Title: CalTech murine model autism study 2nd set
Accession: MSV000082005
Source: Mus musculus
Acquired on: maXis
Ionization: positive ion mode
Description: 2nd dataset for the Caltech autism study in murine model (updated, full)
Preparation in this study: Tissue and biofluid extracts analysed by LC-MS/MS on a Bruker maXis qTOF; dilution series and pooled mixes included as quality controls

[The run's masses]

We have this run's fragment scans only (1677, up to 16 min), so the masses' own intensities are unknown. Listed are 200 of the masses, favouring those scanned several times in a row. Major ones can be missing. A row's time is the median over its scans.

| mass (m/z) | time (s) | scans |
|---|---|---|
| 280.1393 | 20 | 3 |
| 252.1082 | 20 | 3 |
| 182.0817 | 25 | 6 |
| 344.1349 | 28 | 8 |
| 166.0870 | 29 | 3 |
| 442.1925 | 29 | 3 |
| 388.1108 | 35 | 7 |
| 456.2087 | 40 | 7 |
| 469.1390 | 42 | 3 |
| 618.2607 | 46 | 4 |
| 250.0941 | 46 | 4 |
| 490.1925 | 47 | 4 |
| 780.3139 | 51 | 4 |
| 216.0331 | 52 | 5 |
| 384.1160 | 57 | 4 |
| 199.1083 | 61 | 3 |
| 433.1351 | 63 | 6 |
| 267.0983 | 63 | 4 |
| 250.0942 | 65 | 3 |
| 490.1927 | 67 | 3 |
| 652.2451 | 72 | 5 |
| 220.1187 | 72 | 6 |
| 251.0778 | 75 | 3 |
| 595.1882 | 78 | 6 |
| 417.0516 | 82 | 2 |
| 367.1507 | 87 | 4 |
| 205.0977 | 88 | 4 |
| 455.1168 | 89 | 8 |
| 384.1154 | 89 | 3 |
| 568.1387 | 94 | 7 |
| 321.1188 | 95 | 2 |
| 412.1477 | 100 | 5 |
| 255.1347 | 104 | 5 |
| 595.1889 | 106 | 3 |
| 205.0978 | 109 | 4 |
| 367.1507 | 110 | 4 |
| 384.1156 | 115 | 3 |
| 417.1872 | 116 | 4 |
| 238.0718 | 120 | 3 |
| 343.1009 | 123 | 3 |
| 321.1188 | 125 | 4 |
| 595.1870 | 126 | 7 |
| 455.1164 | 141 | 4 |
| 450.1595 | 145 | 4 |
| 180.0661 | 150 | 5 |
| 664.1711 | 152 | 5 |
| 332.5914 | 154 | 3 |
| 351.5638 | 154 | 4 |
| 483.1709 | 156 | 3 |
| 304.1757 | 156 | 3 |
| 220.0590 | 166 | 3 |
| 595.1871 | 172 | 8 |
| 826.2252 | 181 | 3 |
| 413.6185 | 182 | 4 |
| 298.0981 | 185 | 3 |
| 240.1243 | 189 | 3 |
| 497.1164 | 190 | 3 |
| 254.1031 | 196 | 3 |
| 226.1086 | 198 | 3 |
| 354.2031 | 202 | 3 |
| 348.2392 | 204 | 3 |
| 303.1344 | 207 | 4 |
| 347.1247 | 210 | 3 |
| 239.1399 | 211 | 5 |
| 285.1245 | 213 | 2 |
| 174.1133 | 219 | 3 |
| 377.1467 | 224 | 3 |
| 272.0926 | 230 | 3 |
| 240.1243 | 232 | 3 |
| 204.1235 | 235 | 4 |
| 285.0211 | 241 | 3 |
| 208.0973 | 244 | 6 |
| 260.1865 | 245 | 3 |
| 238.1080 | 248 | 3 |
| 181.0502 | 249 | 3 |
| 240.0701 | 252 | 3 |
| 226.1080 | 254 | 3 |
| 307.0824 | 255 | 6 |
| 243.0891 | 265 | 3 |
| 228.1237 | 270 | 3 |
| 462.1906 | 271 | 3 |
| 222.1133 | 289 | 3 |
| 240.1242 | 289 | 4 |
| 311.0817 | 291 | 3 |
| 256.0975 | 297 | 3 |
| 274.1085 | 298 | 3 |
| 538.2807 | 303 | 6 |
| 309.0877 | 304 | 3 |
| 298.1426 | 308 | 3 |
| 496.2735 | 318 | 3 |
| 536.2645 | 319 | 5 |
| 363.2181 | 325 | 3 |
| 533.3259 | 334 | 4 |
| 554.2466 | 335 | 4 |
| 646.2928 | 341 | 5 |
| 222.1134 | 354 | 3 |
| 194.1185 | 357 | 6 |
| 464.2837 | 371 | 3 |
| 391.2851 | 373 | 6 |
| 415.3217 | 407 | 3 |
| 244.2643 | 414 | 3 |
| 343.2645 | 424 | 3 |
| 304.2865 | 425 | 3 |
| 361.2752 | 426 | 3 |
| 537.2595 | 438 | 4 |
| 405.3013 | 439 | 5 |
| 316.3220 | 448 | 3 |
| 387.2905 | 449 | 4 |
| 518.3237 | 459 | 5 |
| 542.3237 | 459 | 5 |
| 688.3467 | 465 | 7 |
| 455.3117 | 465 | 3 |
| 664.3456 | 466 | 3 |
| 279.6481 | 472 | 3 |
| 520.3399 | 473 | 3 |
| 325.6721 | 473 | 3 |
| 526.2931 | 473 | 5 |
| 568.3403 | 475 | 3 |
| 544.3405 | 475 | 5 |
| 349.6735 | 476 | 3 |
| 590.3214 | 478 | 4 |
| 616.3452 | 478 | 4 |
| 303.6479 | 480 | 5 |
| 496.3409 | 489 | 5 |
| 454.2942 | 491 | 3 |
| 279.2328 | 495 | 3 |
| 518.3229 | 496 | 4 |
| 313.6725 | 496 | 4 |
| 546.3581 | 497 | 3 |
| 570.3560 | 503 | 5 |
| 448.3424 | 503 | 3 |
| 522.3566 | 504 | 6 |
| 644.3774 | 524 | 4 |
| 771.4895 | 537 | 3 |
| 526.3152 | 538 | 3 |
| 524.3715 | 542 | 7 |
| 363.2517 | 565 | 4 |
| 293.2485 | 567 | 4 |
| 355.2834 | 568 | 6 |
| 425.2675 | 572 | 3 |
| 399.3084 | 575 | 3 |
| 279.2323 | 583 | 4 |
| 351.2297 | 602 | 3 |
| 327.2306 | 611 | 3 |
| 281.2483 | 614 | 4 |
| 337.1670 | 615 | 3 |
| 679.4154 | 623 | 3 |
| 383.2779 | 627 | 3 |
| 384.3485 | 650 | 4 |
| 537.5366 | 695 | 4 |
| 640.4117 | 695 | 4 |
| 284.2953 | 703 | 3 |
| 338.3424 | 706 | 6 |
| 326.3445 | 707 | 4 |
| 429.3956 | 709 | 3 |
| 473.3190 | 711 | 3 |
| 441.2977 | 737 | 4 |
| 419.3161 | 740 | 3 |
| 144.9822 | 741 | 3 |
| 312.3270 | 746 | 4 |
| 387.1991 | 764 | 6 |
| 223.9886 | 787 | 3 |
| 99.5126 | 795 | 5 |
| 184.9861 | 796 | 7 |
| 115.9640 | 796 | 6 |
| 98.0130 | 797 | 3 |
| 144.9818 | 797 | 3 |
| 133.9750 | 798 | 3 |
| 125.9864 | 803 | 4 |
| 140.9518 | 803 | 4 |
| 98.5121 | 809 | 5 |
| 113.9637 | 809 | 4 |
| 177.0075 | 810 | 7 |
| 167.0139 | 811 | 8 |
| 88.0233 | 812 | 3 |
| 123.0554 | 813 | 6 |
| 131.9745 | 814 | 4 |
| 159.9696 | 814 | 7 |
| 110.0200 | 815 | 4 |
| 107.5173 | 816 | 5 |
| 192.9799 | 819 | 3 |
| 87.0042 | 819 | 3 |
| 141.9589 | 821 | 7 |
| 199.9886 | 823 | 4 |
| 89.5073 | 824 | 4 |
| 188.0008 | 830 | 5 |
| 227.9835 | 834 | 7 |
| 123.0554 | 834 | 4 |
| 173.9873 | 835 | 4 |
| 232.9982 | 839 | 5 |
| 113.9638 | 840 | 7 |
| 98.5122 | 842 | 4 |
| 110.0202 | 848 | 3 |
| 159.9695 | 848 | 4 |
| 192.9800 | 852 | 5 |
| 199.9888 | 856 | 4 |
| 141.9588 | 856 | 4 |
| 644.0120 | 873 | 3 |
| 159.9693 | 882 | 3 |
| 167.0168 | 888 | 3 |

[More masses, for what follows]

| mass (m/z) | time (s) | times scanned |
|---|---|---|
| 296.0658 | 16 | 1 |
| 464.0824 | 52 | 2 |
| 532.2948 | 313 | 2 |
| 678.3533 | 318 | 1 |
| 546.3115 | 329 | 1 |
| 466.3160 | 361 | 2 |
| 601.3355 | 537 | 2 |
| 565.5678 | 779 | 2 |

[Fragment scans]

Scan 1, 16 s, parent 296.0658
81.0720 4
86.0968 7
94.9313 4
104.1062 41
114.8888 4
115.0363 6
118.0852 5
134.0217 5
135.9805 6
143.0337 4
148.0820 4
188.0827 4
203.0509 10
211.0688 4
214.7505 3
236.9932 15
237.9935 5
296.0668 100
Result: Tentatively Glycero-3-phosphocholine, C[N+](C)(C)CCOP(=O)([O-])OCC(O)CO (C8H20NO6P, [M+K]+). (p = 0.58).
Peak formulas, by exact mass: 86.0968 C5H12N+; 104.1062 C5H14NO+ (C3H6KO5P lost); 236.9932 C5H11KO6P+ (C3H9N lost); 296.0668 C8H20KNO6P+ precursor
Ranked candidates for C8H20NO6P [M+K]+: Glycero-3-phosphocholine, C[N+](C)(C)CCOP(=O)([O-])OCC(O)CO 0.58; something else 0.42

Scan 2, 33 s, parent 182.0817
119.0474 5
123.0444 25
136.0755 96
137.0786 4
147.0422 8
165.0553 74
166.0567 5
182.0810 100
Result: [M+H]+ of Tyrosine (C9H11NO3); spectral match. NC(Cc1ccc(O)cc1)C(=O)O. Class: Organic acids and derivatives > Carboxylic acids and derivatives.
Peak formulas, by exact mass: 123.0444 C7H7O2+ (C2H5NO lost); 136.0755 C8H10NO+ (CH2O2 lost); 165.0553 C9H9O3+ (NH3 lost); 182.0810 C9H12NO3+ precursor

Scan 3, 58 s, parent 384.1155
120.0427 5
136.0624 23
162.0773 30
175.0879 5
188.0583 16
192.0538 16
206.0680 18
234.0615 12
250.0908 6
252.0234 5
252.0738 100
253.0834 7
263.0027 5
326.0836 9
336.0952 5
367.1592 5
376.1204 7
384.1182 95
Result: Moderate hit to S-N6-succinyladenosine, O=C(O)CC(Nc1ncnc2c1ncn2C1OC(CO)C(O)C1O)C(=O)O; C14H17N5O8 as [M+H]+. The formula is firmer than the structure. (Nucleosides, nucleotides, and analogues > Purine nucleosides).
Peak formulas, by exact mass: 136.0624 C5H6N5+; 188.0583 C10H8N2O2+•; 192.0538 C9H8N2O3+•; 206.0680 C8H8N5O2+ (C6H10O6 lost); 252.0738 C9H10N5O4+ (C5H8O4 lost); 384.1182 C14H18N5O8+ precursor

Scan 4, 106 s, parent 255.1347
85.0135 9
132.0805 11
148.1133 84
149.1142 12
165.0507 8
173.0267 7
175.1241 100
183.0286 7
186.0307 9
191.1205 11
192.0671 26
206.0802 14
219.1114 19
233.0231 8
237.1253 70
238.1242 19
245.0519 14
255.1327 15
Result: [M+H]+ of C12H18N2O4, probably pyrraline, NC(CCCCn1c(C=O)ccc1CO)C(=O)O. (p = 0.80).
Peak formulas, by exact mass: 132.0805 C9H10N+ (C3H9NO4 lost); 148.1133 C10H14N+ (C2H5NO4 lost); 175.1241 C11H15N2+ (CH4O4 lost); 206.0802 C11H12NO3+; 255.1327 C12H19N2O4+ precursor
Ranked candidates for C12H18N2O4 [M+H]+: pyrraline, NC(CCCCn1c(C=O)ccc1CO)C(=O)O 0.80; something else 0.20

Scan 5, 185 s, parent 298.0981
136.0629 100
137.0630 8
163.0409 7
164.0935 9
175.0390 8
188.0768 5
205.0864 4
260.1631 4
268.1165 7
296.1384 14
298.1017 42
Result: Tentatively 5'-methylthioadenosine, CSCC1OC(n2cnc3c(N)ncnc32)C(O)C1O (C11H15N5O3S, [M+H]+). (p = 0.58).
Peak formulas, by exact mass: 137.0630 C5H13O2S+ (C6H3N5O lost); 164.0935 C7H10N5+ (C4H6O3S lost); 188.0768 C5H10N5O3+ (C6H6S lost)
Ranked candidates for C11H15N5O3S [M+H]+: 5'-methylthioadenosine, CSCC1OC(n2cnc3c(N)ncnc32)C(O)C1O 0.58; something else 0.42

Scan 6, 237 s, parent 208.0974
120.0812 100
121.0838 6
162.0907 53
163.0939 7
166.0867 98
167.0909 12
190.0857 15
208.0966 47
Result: N-acetylphenylalanine, C11H13NO3, [M+H]+, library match (level 2). SMILES CC(=O)NC(Cc1ccccc1)C(=O)O. Compound class: Organic acids and derivatives > Carboxylic acids and derivatives.
Peak formulas, by exact mass: 120.0812 C8H10N+ phenylalanine immonium; 162.0907 C10H12NO+ (CH2O2 lost); 166.0867 C9H12NO2+ (C2H2O lost); 190.0857 C11H12NO2+ (H2O lost); 208.0966 C11H14NO3+ precursor

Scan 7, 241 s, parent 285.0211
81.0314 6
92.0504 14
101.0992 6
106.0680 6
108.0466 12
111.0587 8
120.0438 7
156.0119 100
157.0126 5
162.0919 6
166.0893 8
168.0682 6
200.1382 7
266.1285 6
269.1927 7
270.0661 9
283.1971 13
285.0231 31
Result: Tentatively Sulfachloropyridazine, Nc1ccc(S(=O)(=O)Nc2ccc(Cl)nn2)cc1 (C10H9ClN4O2S, [M+H]+). (p = 0.58). Likely class: Benzene and substituted derivatives.
Peak formulas, by exact mass: 92.0504 C6H6N+ (C4H4ClN3O2S lost); 120.0438 C7H6NO+ (C3H4ClN3OS lost); 156.0119 C6H6NO2S+ (C4H4ClN3 lost); 285.0231 C10H10ClN4O2S+ precursor
Ranked candidates for C10H9ClN4O2S [M+H]+: Sulfachloropyridazine, Nc1ccc(S(=O)(=O)Nc2ccc(Cl)nn2)cc1 0.58; Sulfaclozine, Nc1ccc(S(=O)(=O)Nc2cncc(Cl)n2)cc1 0.36; something else 0.06

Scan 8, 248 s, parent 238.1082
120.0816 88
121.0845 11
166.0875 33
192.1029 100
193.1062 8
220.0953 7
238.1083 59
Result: Tentatively N-lactoyl-phenylalanine, CC(O)C(=O)NC(Cc1ccccc1)C(=O)O (C12H15NO4, [M+H]+). (p = 0.61). Likely class: Carboxylic acids and derivatives.
Peak formulas, by exact mass: 120.0816 C8H10N+ (C4H6O4 lost); 166.0875 C9H12NO2+ (C3H4O2 lost); 192.1029 C11H14NO2+ (CH2O2 lost); 238.1083 C12H16NO4+ precursor
Ranked candidates for C12H15NO4 [M+H]+: N-lactoyl-phenylalanine, CC(O)C(=O)NC(Cc1ccccc1)C(=O)O 0.61; 3-hydroxypropionyl phenylalanine, O=C(CCO)NC(Cc1ccccc1)C(=O)O 0.07; something else 0.32

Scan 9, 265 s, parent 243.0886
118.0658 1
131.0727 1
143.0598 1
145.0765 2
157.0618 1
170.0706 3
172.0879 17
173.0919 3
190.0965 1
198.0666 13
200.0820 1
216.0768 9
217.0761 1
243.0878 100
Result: [M+H]+, C12H10N4O2, Cc1cc2nc3[nH]c(=O)[nH]c(=O)c3nc2cc1C, lumichrome [level 2]. Belongs to Pteridines and derivatives.
Peak formulas, by exact mass: 118.0658 C8H8N+ (C4H3N3O2 lost); 145.0765 C9H9N2+ (C3H2N2O2 lost); 170.0706 C10H8N3+ (C2H3NO2 lost); 172.0879 C10H10N3+ (C2HNO2 lost); 198.0666 C11H8N3O+ (CH3NO lost); 200.0820 C11H10N3O+ (HNCO lost); 216.0768 C11H10N3O2+ (HCN lost); 243.0878 C12H11N4O2+ precursor

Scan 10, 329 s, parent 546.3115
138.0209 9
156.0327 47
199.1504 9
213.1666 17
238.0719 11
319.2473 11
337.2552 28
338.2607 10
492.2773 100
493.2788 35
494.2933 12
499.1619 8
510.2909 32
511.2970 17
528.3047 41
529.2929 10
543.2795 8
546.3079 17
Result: Tentatively CC(CCC(=O)NC(CO)CS(=O)(=O)O)C1CCC2C3C(O)CC4CC(O)CCC4(C)C3CC(O)C12C or a related isomer (C27H47NO8S, [M+H]+). (p = 0.50). Likely class: Steroids and steroid derivatives.
Peak formulas, by exact mass: 156.0327 C3H10NO4S+; 199.1504 C12H23S+; 213.1666 C13H25S+; 238.0719 C11H12NO5+; 492.2773 C27H42NO5S+ (3 H2O lost); 510.2909 C27H44NO6S+ (2 H2O lost); 511.2970 C27H45NO6S+•; 546.3079 C27H48NO8S+ precursor
Ranked candidates for C27H47NO8S [M+H]+: CC(CCC(=O)NC(CO)CS(=O)(=O)O)C1CCC2C3C(O)CC4CC(O)CCC4(C)C3CC(O)C12C 0.43; CC(CCC(=O)NCC(O)CS(=O)(=O)O)C1CCC2C3C(O)CC4CC(O)CCC4(C)C3CC(O)C12C (in silico) 0.06; something else 0.51

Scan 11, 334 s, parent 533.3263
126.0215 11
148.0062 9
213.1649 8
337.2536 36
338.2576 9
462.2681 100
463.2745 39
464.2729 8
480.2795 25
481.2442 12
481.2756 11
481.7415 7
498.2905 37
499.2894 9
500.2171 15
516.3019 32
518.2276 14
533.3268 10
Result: Formula C26H45NO7S, ion [M+NH4]+. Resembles Taurocholic acid (C1C(O)CCC2(C)C1CC(O)C1C2CC(O)C2(C)C(C(C)CCC(=O)NCCS(=O)(=O)O)CCC12) but not peak for peak; possibly an isomer. Compound class: Lipids and lipid-like molecules > Steroids and steroid derivatives.
Peak formulas, by exact mass: 126.0215 C2H8NO3S+; 213.1649 C16H21+; 462.2681 C26H40NO4S+; 463.2745 C23H43O7S+ (C3H6N2 lost); 480.2795 C26H42NO5S+ (2 H2O + NH3 lost); 498.2905 C26H44NO6S+ (H2O + NH3 lost); 516.3019 C26H46NO7S+ (NH3 lost); 533.3268 C26H49N2O7S+ precursor

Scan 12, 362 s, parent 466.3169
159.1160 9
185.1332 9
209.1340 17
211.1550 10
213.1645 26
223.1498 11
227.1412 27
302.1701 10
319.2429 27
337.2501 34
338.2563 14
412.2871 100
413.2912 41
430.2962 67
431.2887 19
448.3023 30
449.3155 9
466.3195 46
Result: Tentative: glycocholic acid (C26H43NO6, [M+H]+), CC(CCC(=O)NCC(=O)O)C1CCC2C3C(O)CC4CC(O)CCC4(C)C3CC(O)C12C, or a close isomer. Compound class: Lipids and lipid-like molecules / Steroids and steroid derivatives.
Peak formulas, by exact mass: 159.1160 C12H15+; 185.1332 C14H17+; 209.1340 C16H17+; 213.1645 C16H21+; 223.1498 C17H19+; 319.2429 C24H31+; 412.2871 C26H38NO3+ (3 H2O lost); 430.2962 C26H40NO4+ (2 H2O lost); 466.3195 C26H44NO6+ precursor

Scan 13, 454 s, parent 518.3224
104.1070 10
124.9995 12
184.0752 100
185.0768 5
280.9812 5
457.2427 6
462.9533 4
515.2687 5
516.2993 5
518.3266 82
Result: LPC 18:3, C26H48NO7P, [M+H]+; lysophosphatidylcholine by its class-specific fragments.
Peak formulas, by exact mass: 104.1070 C5H14NO+; 124.9995 C2H6O4P+; 184.0752 C12H10NO+; 518.3266 C26H49NO7P+ precursor

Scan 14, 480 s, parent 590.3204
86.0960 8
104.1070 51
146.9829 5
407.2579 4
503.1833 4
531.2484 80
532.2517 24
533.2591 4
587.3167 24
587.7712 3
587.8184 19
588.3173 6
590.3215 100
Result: Likely the lipid LPC 22:6 (C30H50NO7P, [M+Na]+). (p = 0.88).
Peak formulas, by exact mass: 86.0960 C5H12N+; 104.1070 C5H14NO+; 146.9829 C2H5NaO4P+; 531.2484 C27H41NaO7P+ (C3H9N lost); 590.3215 C30H50NNaO7P+ precursor

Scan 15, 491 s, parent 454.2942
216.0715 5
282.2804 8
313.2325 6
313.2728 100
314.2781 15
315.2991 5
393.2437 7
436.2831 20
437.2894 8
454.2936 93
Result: [M+H]+ of LPE 16:0, C21H44NO7P (rule-based lipid annotation).
Peak formulas, by exact mass: 282.2804 C18H36NO+ (C3H9O6P lost); 313.2728 C19H37O3+ (C2H8NO4P lost); 436.2831 C21H43NO6P+ (H2O lost); 454.2936 C21H45NO7P+ precursor

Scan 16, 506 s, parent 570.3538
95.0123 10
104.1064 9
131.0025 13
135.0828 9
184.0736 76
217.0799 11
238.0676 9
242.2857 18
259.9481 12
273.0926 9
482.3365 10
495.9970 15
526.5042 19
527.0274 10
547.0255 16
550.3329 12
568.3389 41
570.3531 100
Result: Fragments are those of a lysophosphatidylcholine. Mass fits LPC 22:5, C30H52NO7P, as [M+H]+.
Peak formulas, by exact mass: 95.0123 C5H3O2+; 104.1064 C5H14NO+; 184.0736 C5H15NO4P+; 242.2857 C16H36N+; 273.0926 C19H13O2+; 570.3531 C30H53NO7P+ precursor

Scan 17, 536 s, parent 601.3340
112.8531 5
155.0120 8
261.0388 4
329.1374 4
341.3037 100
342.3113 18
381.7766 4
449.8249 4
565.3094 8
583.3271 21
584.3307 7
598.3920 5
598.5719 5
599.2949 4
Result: Likely the lipid LPI 18:0 (C27H53O12P, [M+H]+). (p = 0.89).
Peak formulas, by exact mass: 341.3037 C21H41O3+; 583.3271 C27H52O11P+ (H2O lost)

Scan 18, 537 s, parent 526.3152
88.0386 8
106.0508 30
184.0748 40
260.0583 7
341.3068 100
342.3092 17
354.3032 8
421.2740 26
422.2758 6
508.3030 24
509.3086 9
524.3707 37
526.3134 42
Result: [M+H]+ of LPS 18:0, C24H48NO9P. (p = 0.93).
Peak formulas, by exact mass: 88.0386 C3H6NO2+; 106.0508 C3H8NO3+; 341.3068 C21H41O3+ (C3H8NO6P lost); 421.2740 C21H42O6P+ (C3H7NO3 lost); 508.3030 C24H47NO8P+ (H2O lost); 526.3134 C24H49NO9P+ precursor

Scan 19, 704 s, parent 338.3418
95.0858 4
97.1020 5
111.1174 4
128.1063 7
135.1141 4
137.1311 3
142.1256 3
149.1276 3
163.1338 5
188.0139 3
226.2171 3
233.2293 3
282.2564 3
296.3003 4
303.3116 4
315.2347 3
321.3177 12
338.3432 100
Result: Likely the lipid FA 22:1 amide (C22H43NO, [M+H]+).

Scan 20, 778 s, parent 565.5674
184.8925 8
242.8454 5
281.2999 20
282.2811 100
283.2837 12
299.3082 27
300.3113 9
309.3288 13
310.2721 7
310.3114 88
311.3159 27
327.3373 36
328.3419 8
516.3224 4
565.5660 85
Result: Likely N-[2-(hexadecanoylamino)ethyl]octadecanamide, CCCCCCCCCCCCCCCCCC(=O)NCCNC(=O)CCCCCCCCCCCCCCC or a close isomer (C36H72N2O2, [M+H]+). (p = 0.74). Likely class: Fatty Acyls. This scan alone may not settle the call.
Peak formulas, by exact mass: 282.2811 C18H36NO+; 309.3288 C20H41N2+; 310.3114 C20H40NO+; 327.3373 C20H43N2O+; 565.5660 C36H73N2O2+ precursor

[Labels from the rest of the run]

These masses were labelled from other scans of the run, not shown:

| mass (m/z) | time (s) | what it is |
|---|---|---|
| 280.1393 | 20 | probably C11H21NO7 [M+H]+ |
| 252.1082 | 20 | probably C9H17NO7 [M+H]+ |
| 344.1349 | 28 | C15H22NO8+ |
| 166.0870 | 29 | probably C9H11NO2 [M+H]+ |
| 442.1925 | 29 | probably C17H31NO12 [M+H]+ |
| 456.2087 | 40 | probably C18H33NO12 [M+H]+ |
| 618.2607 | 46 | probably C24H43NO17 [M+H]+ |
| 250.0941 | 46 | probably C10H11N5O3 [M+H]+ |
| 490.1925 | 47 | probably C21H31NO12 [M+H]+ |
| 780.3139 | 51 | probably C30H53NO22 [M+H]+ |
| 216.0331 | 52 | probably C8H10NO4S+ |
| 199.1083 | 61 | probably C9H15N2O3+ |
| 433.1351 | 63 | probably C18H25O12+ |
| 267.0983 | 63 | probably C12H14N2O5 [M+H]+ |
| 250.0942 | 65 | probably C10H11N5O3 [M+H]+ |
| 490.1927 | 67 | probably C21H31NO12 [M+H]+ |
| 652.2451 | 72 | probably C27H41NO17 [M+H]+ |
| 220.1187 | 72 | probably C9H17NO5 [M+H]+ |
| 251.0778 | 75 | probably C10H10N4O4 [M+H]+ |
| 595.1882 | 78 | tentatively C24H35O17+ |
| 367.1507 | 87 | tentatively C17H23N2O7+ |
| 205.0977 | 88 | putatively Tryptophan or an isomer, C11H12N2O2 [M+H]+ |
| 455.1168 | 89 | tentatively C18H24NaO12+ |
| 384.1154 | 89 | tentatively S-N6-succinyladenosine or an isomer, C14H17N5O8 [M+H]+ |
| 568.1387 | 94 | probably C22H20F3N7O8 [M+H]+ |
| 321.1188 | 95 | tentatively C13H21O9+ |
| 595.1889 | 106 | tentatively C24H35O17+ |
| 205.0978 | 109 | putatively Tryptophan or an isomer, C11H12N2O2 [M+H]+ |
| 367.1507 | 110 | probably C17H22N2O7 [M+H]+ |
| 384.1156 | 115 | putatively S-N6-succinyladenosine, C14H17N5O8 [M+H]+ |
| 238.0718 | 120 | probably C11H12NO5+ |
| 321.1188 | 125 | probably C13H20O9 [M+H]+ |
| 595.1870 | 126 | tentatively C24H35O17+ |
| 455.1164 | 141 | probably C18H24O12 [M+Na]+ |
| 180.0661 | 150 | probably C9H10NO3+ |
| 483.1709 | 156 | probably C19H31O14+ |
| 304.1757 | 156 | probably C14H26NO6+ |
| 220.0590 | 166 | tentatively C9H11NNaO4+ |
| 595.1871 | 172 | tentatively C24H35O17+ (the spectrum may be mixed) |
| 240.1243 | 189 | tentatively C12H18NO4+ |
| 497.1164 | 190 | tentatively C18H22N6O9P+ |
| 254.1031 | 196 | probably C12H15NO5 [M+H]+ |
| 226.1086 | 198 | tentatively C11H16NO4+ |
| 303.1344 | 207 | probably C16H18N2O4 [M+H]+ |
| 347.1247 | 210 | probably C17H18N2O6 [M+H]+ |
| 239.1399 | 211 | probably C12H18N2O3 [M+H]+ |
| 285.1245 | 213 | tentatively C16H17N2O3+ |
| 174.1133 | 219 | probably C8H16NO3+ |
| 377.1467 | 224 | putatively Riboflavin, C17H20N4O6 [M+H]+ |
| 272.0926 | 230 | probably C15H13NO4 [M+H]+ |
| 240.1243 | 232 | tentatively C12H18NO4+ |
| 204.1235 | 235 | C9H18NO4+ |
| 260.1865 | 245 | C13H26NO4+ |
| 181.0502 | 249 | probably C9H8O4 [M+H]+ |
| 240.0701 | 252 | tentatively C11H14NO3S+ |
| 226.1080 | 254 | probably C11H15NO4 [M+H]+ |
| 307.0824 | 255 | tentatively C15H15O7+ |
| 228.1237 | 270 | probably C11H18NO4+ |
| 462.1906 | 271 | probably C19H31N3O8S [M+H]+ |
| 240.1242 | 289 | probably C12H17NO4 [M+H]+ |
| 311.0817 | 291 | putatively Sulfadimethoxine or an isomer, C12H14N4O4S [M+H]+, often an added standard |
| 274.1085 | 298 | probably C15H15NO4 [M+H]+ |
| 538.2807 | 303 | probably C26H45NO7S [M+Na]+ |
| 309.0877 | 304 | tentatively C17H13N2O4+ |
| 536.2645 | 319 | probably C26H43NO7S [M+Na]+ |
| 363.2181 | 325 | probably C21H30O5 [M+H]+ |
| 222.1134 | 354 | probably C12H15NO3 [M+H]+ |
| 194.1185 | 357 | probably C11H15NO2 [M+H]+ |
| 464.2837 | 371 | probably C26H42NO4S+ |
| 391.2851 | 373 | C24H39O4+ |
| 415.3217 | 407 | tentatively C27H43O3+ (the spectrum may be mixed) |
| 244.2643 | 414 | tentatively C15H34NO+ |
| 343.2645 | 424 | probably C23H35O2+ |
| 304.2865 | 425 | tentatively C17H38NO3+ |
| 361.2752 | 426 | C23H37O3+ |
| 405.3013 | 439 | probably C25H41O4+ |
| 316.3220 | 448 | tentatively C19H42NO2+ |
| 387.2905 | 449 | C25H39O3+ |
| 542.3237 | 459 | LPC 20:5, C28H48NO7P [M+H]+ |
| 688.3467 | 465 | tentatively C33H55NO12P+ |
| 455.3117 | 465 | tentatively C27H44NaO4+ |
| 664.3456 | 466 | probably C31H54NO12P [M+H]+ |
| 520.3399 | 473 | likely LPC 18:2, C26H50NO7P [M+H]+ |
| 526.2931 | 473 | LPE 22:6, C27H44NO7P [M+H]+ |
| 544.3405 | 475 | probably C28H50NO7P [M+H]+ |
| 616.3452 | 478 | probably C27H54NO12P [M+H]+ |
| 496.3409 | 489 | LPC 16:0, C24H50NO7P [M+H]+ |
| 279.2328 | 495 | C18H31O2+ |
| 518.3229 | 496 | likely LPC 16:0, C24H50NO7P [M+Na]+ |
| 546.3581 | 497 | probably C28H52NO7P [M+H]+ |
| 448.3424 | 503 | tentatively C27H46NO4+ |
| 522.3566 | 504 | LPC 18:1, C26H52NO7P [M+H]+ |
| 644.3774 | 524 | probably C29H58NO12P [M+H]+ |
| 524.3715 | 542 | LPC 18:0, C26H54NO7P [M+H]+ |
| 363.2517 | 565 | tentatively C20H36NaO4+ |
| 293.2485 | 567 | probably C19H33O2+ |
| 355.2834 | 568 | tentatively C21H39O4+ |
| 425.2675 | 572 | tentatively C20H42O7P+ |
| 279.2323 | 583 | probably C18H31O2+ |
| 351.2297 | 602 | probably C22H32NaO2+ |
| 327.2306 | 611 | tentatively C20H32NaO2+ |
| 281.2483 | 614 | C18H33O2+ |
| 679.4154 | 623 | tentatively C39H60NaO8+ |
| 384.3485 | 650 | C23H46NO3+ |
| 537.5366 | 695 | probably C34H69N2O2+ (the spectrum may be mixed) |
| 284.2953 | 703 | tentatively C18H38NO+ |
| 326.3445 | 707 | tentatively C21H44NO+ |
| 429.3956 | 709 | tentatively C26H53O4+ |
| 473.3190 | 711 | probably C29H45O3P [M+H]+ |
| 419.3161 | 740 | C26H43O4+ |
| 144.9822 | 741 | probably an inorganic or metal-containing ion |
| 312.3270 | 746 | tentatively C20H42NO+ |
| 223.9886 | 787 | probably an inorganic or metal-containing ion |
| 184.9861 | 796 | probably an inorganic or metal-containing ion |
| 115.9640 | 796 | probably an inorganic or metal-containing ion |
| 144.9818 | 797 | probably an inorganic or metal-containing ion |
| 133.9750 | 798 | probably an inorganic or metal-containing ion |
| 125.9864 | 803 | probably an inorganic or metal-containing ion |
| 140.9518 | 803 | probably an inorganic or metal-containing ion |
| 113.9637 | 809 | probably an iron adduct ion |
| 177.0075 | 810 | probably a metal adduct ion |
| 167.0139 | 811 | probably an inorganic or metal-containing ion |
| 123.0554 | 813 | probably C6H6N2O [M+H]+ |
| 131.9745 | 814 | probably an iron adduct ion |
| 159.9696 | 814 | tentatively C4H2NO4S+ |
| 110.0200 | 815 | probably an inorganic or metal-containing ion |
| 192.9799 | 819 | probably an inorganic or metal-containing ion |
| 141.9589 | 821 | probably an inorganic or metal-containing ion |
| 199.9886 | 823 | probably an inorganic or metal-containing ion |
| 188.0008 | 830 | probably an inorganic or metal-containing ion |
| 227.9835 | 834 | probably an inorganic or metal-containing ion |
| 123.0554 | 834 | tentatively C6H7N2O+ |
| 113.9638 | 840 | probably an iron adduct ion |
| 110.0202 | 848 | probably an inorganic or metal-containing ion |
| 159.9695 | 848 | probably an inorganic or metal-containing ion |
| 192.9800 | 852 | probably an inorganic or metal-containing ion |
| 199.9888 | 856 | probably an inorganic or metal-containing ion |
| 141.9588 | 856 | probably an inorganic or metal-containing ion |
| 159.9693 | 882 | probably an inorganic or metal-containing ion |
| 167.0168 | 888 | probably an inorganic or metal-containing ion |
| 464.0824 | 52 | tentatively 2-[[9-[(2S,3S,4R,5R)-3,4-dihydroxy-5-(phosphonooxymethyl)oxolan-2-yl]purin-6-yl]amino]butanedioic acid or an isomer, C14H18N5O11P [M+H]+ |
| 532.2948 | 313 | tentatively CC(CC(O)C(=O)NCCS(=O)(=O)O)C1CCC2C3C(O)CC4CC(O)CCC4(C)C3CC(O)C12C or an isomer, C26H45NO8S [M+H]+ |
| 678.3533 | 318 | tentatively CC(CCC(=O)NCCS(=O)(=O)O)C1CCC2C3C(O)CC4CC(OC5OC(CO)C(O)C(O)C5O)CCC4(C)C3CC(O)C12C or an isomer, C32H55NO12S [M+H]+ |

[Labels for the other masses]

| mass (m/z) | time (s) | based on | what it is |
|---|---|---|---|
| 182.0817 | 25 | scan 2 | putatively Tyrosine, C9H11NO3 [M+H]+ |
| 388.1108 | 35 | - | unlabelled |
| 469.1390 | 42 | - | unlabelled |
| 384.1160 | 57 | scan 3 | tentatively S-N6-succinyladenosine or an isomer, C14H17N5O8 [M+H]+ |
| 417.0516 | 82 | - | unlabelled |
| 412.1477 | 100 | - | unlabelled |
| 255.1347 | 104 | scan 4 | likely pyrraline, C12H18N2O4 [M+H]+ |
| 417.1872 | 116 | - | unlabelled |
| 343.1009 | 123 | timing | probably [M+Na]+ of the molecule that gives 321.1188 (C13H20O9) |
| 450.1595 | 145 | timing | probably [M+NH4]+ of the molecule that gives 455.1164 (C18H24O12) |
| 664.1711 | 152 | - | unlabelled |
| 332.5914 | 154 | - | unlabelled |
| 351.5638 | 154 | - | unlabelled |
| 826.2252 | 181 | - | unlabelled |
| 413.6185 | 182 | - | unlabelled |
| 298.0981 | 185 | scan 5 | tentatively 5'-methylthioadenosine, C11H15N5O3S [M+H]+ |
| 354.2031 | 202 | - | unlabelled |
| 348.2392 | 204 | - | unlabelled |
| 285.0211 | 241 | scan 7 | tentatively Sulfachloropyridazine, C10H9ClN4O2S [M+H]+, often an added standard |
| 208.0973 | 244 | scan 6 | putatively N-acetylphenylalanine, C11H13NO3 [M+H]+ |
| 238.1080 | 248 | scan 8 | tentatively N-lactoyl-phenylalanine, C12H15NO4 [M+H]+ |
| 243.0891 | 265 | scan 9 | putatively lumichrome, C12H10N4O2 [M+H]+ |
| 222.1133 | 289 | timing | probably [M+H-H2O]+ of the molecule that gives 240.1242 (C12H17NO4) |
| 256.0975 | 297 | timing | probably [M+H-H2O]+ of the molecule that gives 274.1085 (C15H15NO4) |
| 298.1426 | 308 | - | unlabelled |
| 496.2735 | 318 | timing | probably [M+H-2H2O]+ of the molecule that gives 532.2948 (C26H45NO8S) |
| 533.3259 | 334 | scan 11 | tentatively Taurocholic acid or an isomer, C26H45NO7S [M+NH4]+ |
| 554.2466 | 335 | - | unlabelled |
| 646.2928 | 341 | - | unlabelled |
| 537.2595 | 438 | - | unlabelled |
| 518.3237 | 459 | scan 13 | LPC 18:3, C26H48NO7P [M+H]+ |
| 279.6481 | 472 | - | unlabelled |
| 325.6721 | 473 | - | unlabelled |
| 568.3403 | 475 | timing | probably [M+H]+ of the molecule that gives 590.3214 (likely LPC 22:6) |
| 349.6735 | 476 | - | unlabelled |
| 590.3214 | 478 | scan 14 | likely LPC 22:6, C30H50NO7P [M+Na]+ |
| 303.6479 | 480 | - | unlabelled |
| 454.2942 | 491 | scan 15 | LPE 16:0, C21H44NO7P [M+H]+ |
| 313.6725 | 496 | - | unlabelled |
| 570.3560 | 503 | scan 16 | LPC 22:5, C30H52NO7P [M+H]+ |
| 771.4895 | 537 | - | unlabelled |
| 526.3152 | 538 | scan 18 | LPS 18:0, C24H48NO9P [M+H]+ |
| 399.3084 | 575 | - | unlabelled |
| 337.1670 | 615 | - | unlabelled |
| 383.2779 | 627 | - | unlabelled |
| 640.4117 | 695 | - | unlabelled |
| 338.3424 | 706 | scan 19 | likely FA 22:1 amide, C22H43NO [M+H]+, usually a lab contaminant |
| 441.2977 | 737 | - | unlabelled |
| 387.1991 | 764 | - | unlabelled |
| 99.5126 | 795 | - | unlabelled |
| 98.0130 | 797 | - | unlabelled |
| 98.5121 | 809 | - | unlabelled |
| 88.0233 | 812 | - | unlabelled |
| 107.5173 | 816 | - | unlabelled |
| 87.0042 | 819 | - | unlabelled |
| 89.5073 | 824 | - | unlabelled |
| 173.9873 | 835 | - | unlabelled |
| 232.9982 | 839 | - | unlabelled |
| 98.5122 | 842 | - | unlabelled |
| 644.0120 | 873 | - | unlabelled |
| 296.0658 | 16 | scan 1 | tentatively Glycero-3-phosphocholine, C8H20NO6P [M+K]+ |
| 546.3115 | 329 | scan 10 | tentatively CC(CCC(=O)NC(CO)CS(=O)(=O)O)C1CCC2C3C(O)CC4CC(O)CCC4(C)C3CC(O)C12C or an isomer, C27H47NO8S [M+H]+ |
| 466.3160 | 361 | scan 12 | tentatively glycocholic acid or an isomer, C26H43NO6 [M+H]+ |
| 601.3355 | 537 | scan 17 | likely LPI 18:0, C27H53O12P [M+H]+ |
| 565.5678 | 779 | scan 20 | likely N-[2-(hexadecanoylamino)ethyl]octadecanamide or an isomer, C36H72N2O2 [M+H]+, usually a lab contaminant |

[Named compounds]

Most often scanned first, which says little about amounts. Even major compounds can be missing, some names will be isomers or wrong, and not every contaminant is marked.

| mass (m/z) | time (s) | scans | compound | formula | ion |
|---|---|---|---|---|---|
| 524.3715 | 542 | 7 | LPC 18:0 | C26H54NO7P | [M+H]+ |
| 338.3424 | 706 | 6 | likely FA 22:1 amide, usually a lab contaminant | C22H43NO | [M+H]+ |
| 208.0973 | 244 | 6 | putatively N-acetylphenylalanine | C11H13NO3 | [M+H]+ |
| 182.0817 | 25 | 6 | putatively Tyrosine | C9H11NO3 | [M+H]+ |
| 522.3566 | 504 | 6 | LPC 18:1 | C26H52NO7P | [M+H]+ |
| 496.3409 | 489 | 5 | LPC 16:0 | C24H50NO7P | [M+H]+ |
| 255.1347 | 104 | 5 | likely pyrraline | C12H18N2O4 | [M+H]+ |
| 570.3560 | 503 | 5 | LPC 22:5 | C30H52NO7P | [M+H]+ |
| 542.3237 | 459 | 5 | LPC 20:5 | C28H48NO7P | [M+H]+ |
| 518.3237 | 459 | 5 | LPC 18:3 | C26H48NO7P | [M+H]+ |
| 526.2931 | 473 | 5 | LPE 22:6 | C27H44NO7P | [M+H]+ |
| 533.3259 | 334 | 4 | tentatively Taurocholic acid or an isomer | C26H45NO7S | [M+NH4]+ |
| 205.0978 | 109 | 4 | putatively Tryptophan or an isomer | C11H12N2O2 | [M+H]+ |
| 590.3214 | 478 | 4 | likely LPC 22:6 | C30H50NO7P | [M+Na]+ |
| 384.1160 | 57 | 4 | tentatively S-N6-succinyladenosine or an isomer | C14H17N5O8 | [M+H]+ |
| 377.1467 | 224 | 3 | putatively Riboflavin | C17H20N4O6 | [M+H]+ |
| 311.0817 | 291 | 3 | putatively Sulfadimethoxine or an isomer, often an added standard | C12H14N4O4S | [M+H]+ |
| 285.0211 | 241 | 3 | tentatively Sulfachloropyridazine, often an added standard | C10H9ClN4O2S | [M+H]+ |
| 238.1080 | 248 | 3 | tentatively N-lactoyl-phenylalanine | C12H15NO4 | [M+H]+ |
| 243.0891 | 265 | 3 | putatively lumichrome | C12H10N4O2 | [M+H]+ |
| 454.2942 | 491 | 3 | LPE 16:0 | C21H44NO7P | [M+H]+ |
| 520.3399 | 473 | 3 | likely LPC 18:2 | C26H50NO7P | [M+H]+ |
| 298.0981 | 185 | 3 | tentatively 5'-methylthioadenosine | C11H15N5O3S | [M+H]+ |
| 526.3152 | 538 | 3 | LPS 18:0 | C24H48NO9P | [M+H]+ |
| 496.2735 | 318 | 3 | tentatively CC(CC(O)C(=O)NCCS(=O)(=O)O)C1CCC2C3C(O)CC4CC(O)CCC4(C)C3CC(O)C12C or an isomer | C26H45NO8S | probably [M+H-2H2O]+ |
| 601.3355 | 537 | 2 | likely LPI 18:0 | C27H53O12P | [M+H]+ |
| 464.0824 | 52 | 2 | tentatively 2-[[9-[(2S,3S,4R,5R)-3,4-dihydroxy-5-(phosphonooxymethyl)oxolan-2-yl]purin-6-yl]amino]butanedioic acid or an isomer | C14H18N5O11P | [M+H]+ |
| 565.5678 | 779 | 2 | likely N-[2-(hexadecanoylamino)ethyl]octadecanamide or an isomer, usually a lab contaminant | C36H72N2O2 | [M+H]+ |
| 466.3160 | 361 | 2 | tentatively glycocholic acid or an isomer | C26H43NO6 | [M+H]+ |
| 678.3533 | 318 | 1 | tentatively CC(CCC(=O)NCCS(=O)(=O)O)C1CCC2C3C(O)CC4CC(OC5OC(CO)C(O)C(O)C5O)CCC4(C)C3CC(O)C12C or an isomer | C32H55NO12S | [M+H]+ |
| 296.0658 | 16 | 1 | tentatively Glycero-3-phosphocholine | C8H20NO6P | [M+K]+ |
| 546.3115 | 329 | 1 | tentatively CC(CCC(=O)NC(CO)CS(=O)(=O)O)C1CCC2C3C(O)CC4CC(O)CCC4(C)C3CC(O)C12C or an isomer | C27H47NO8S | [M+H]+ |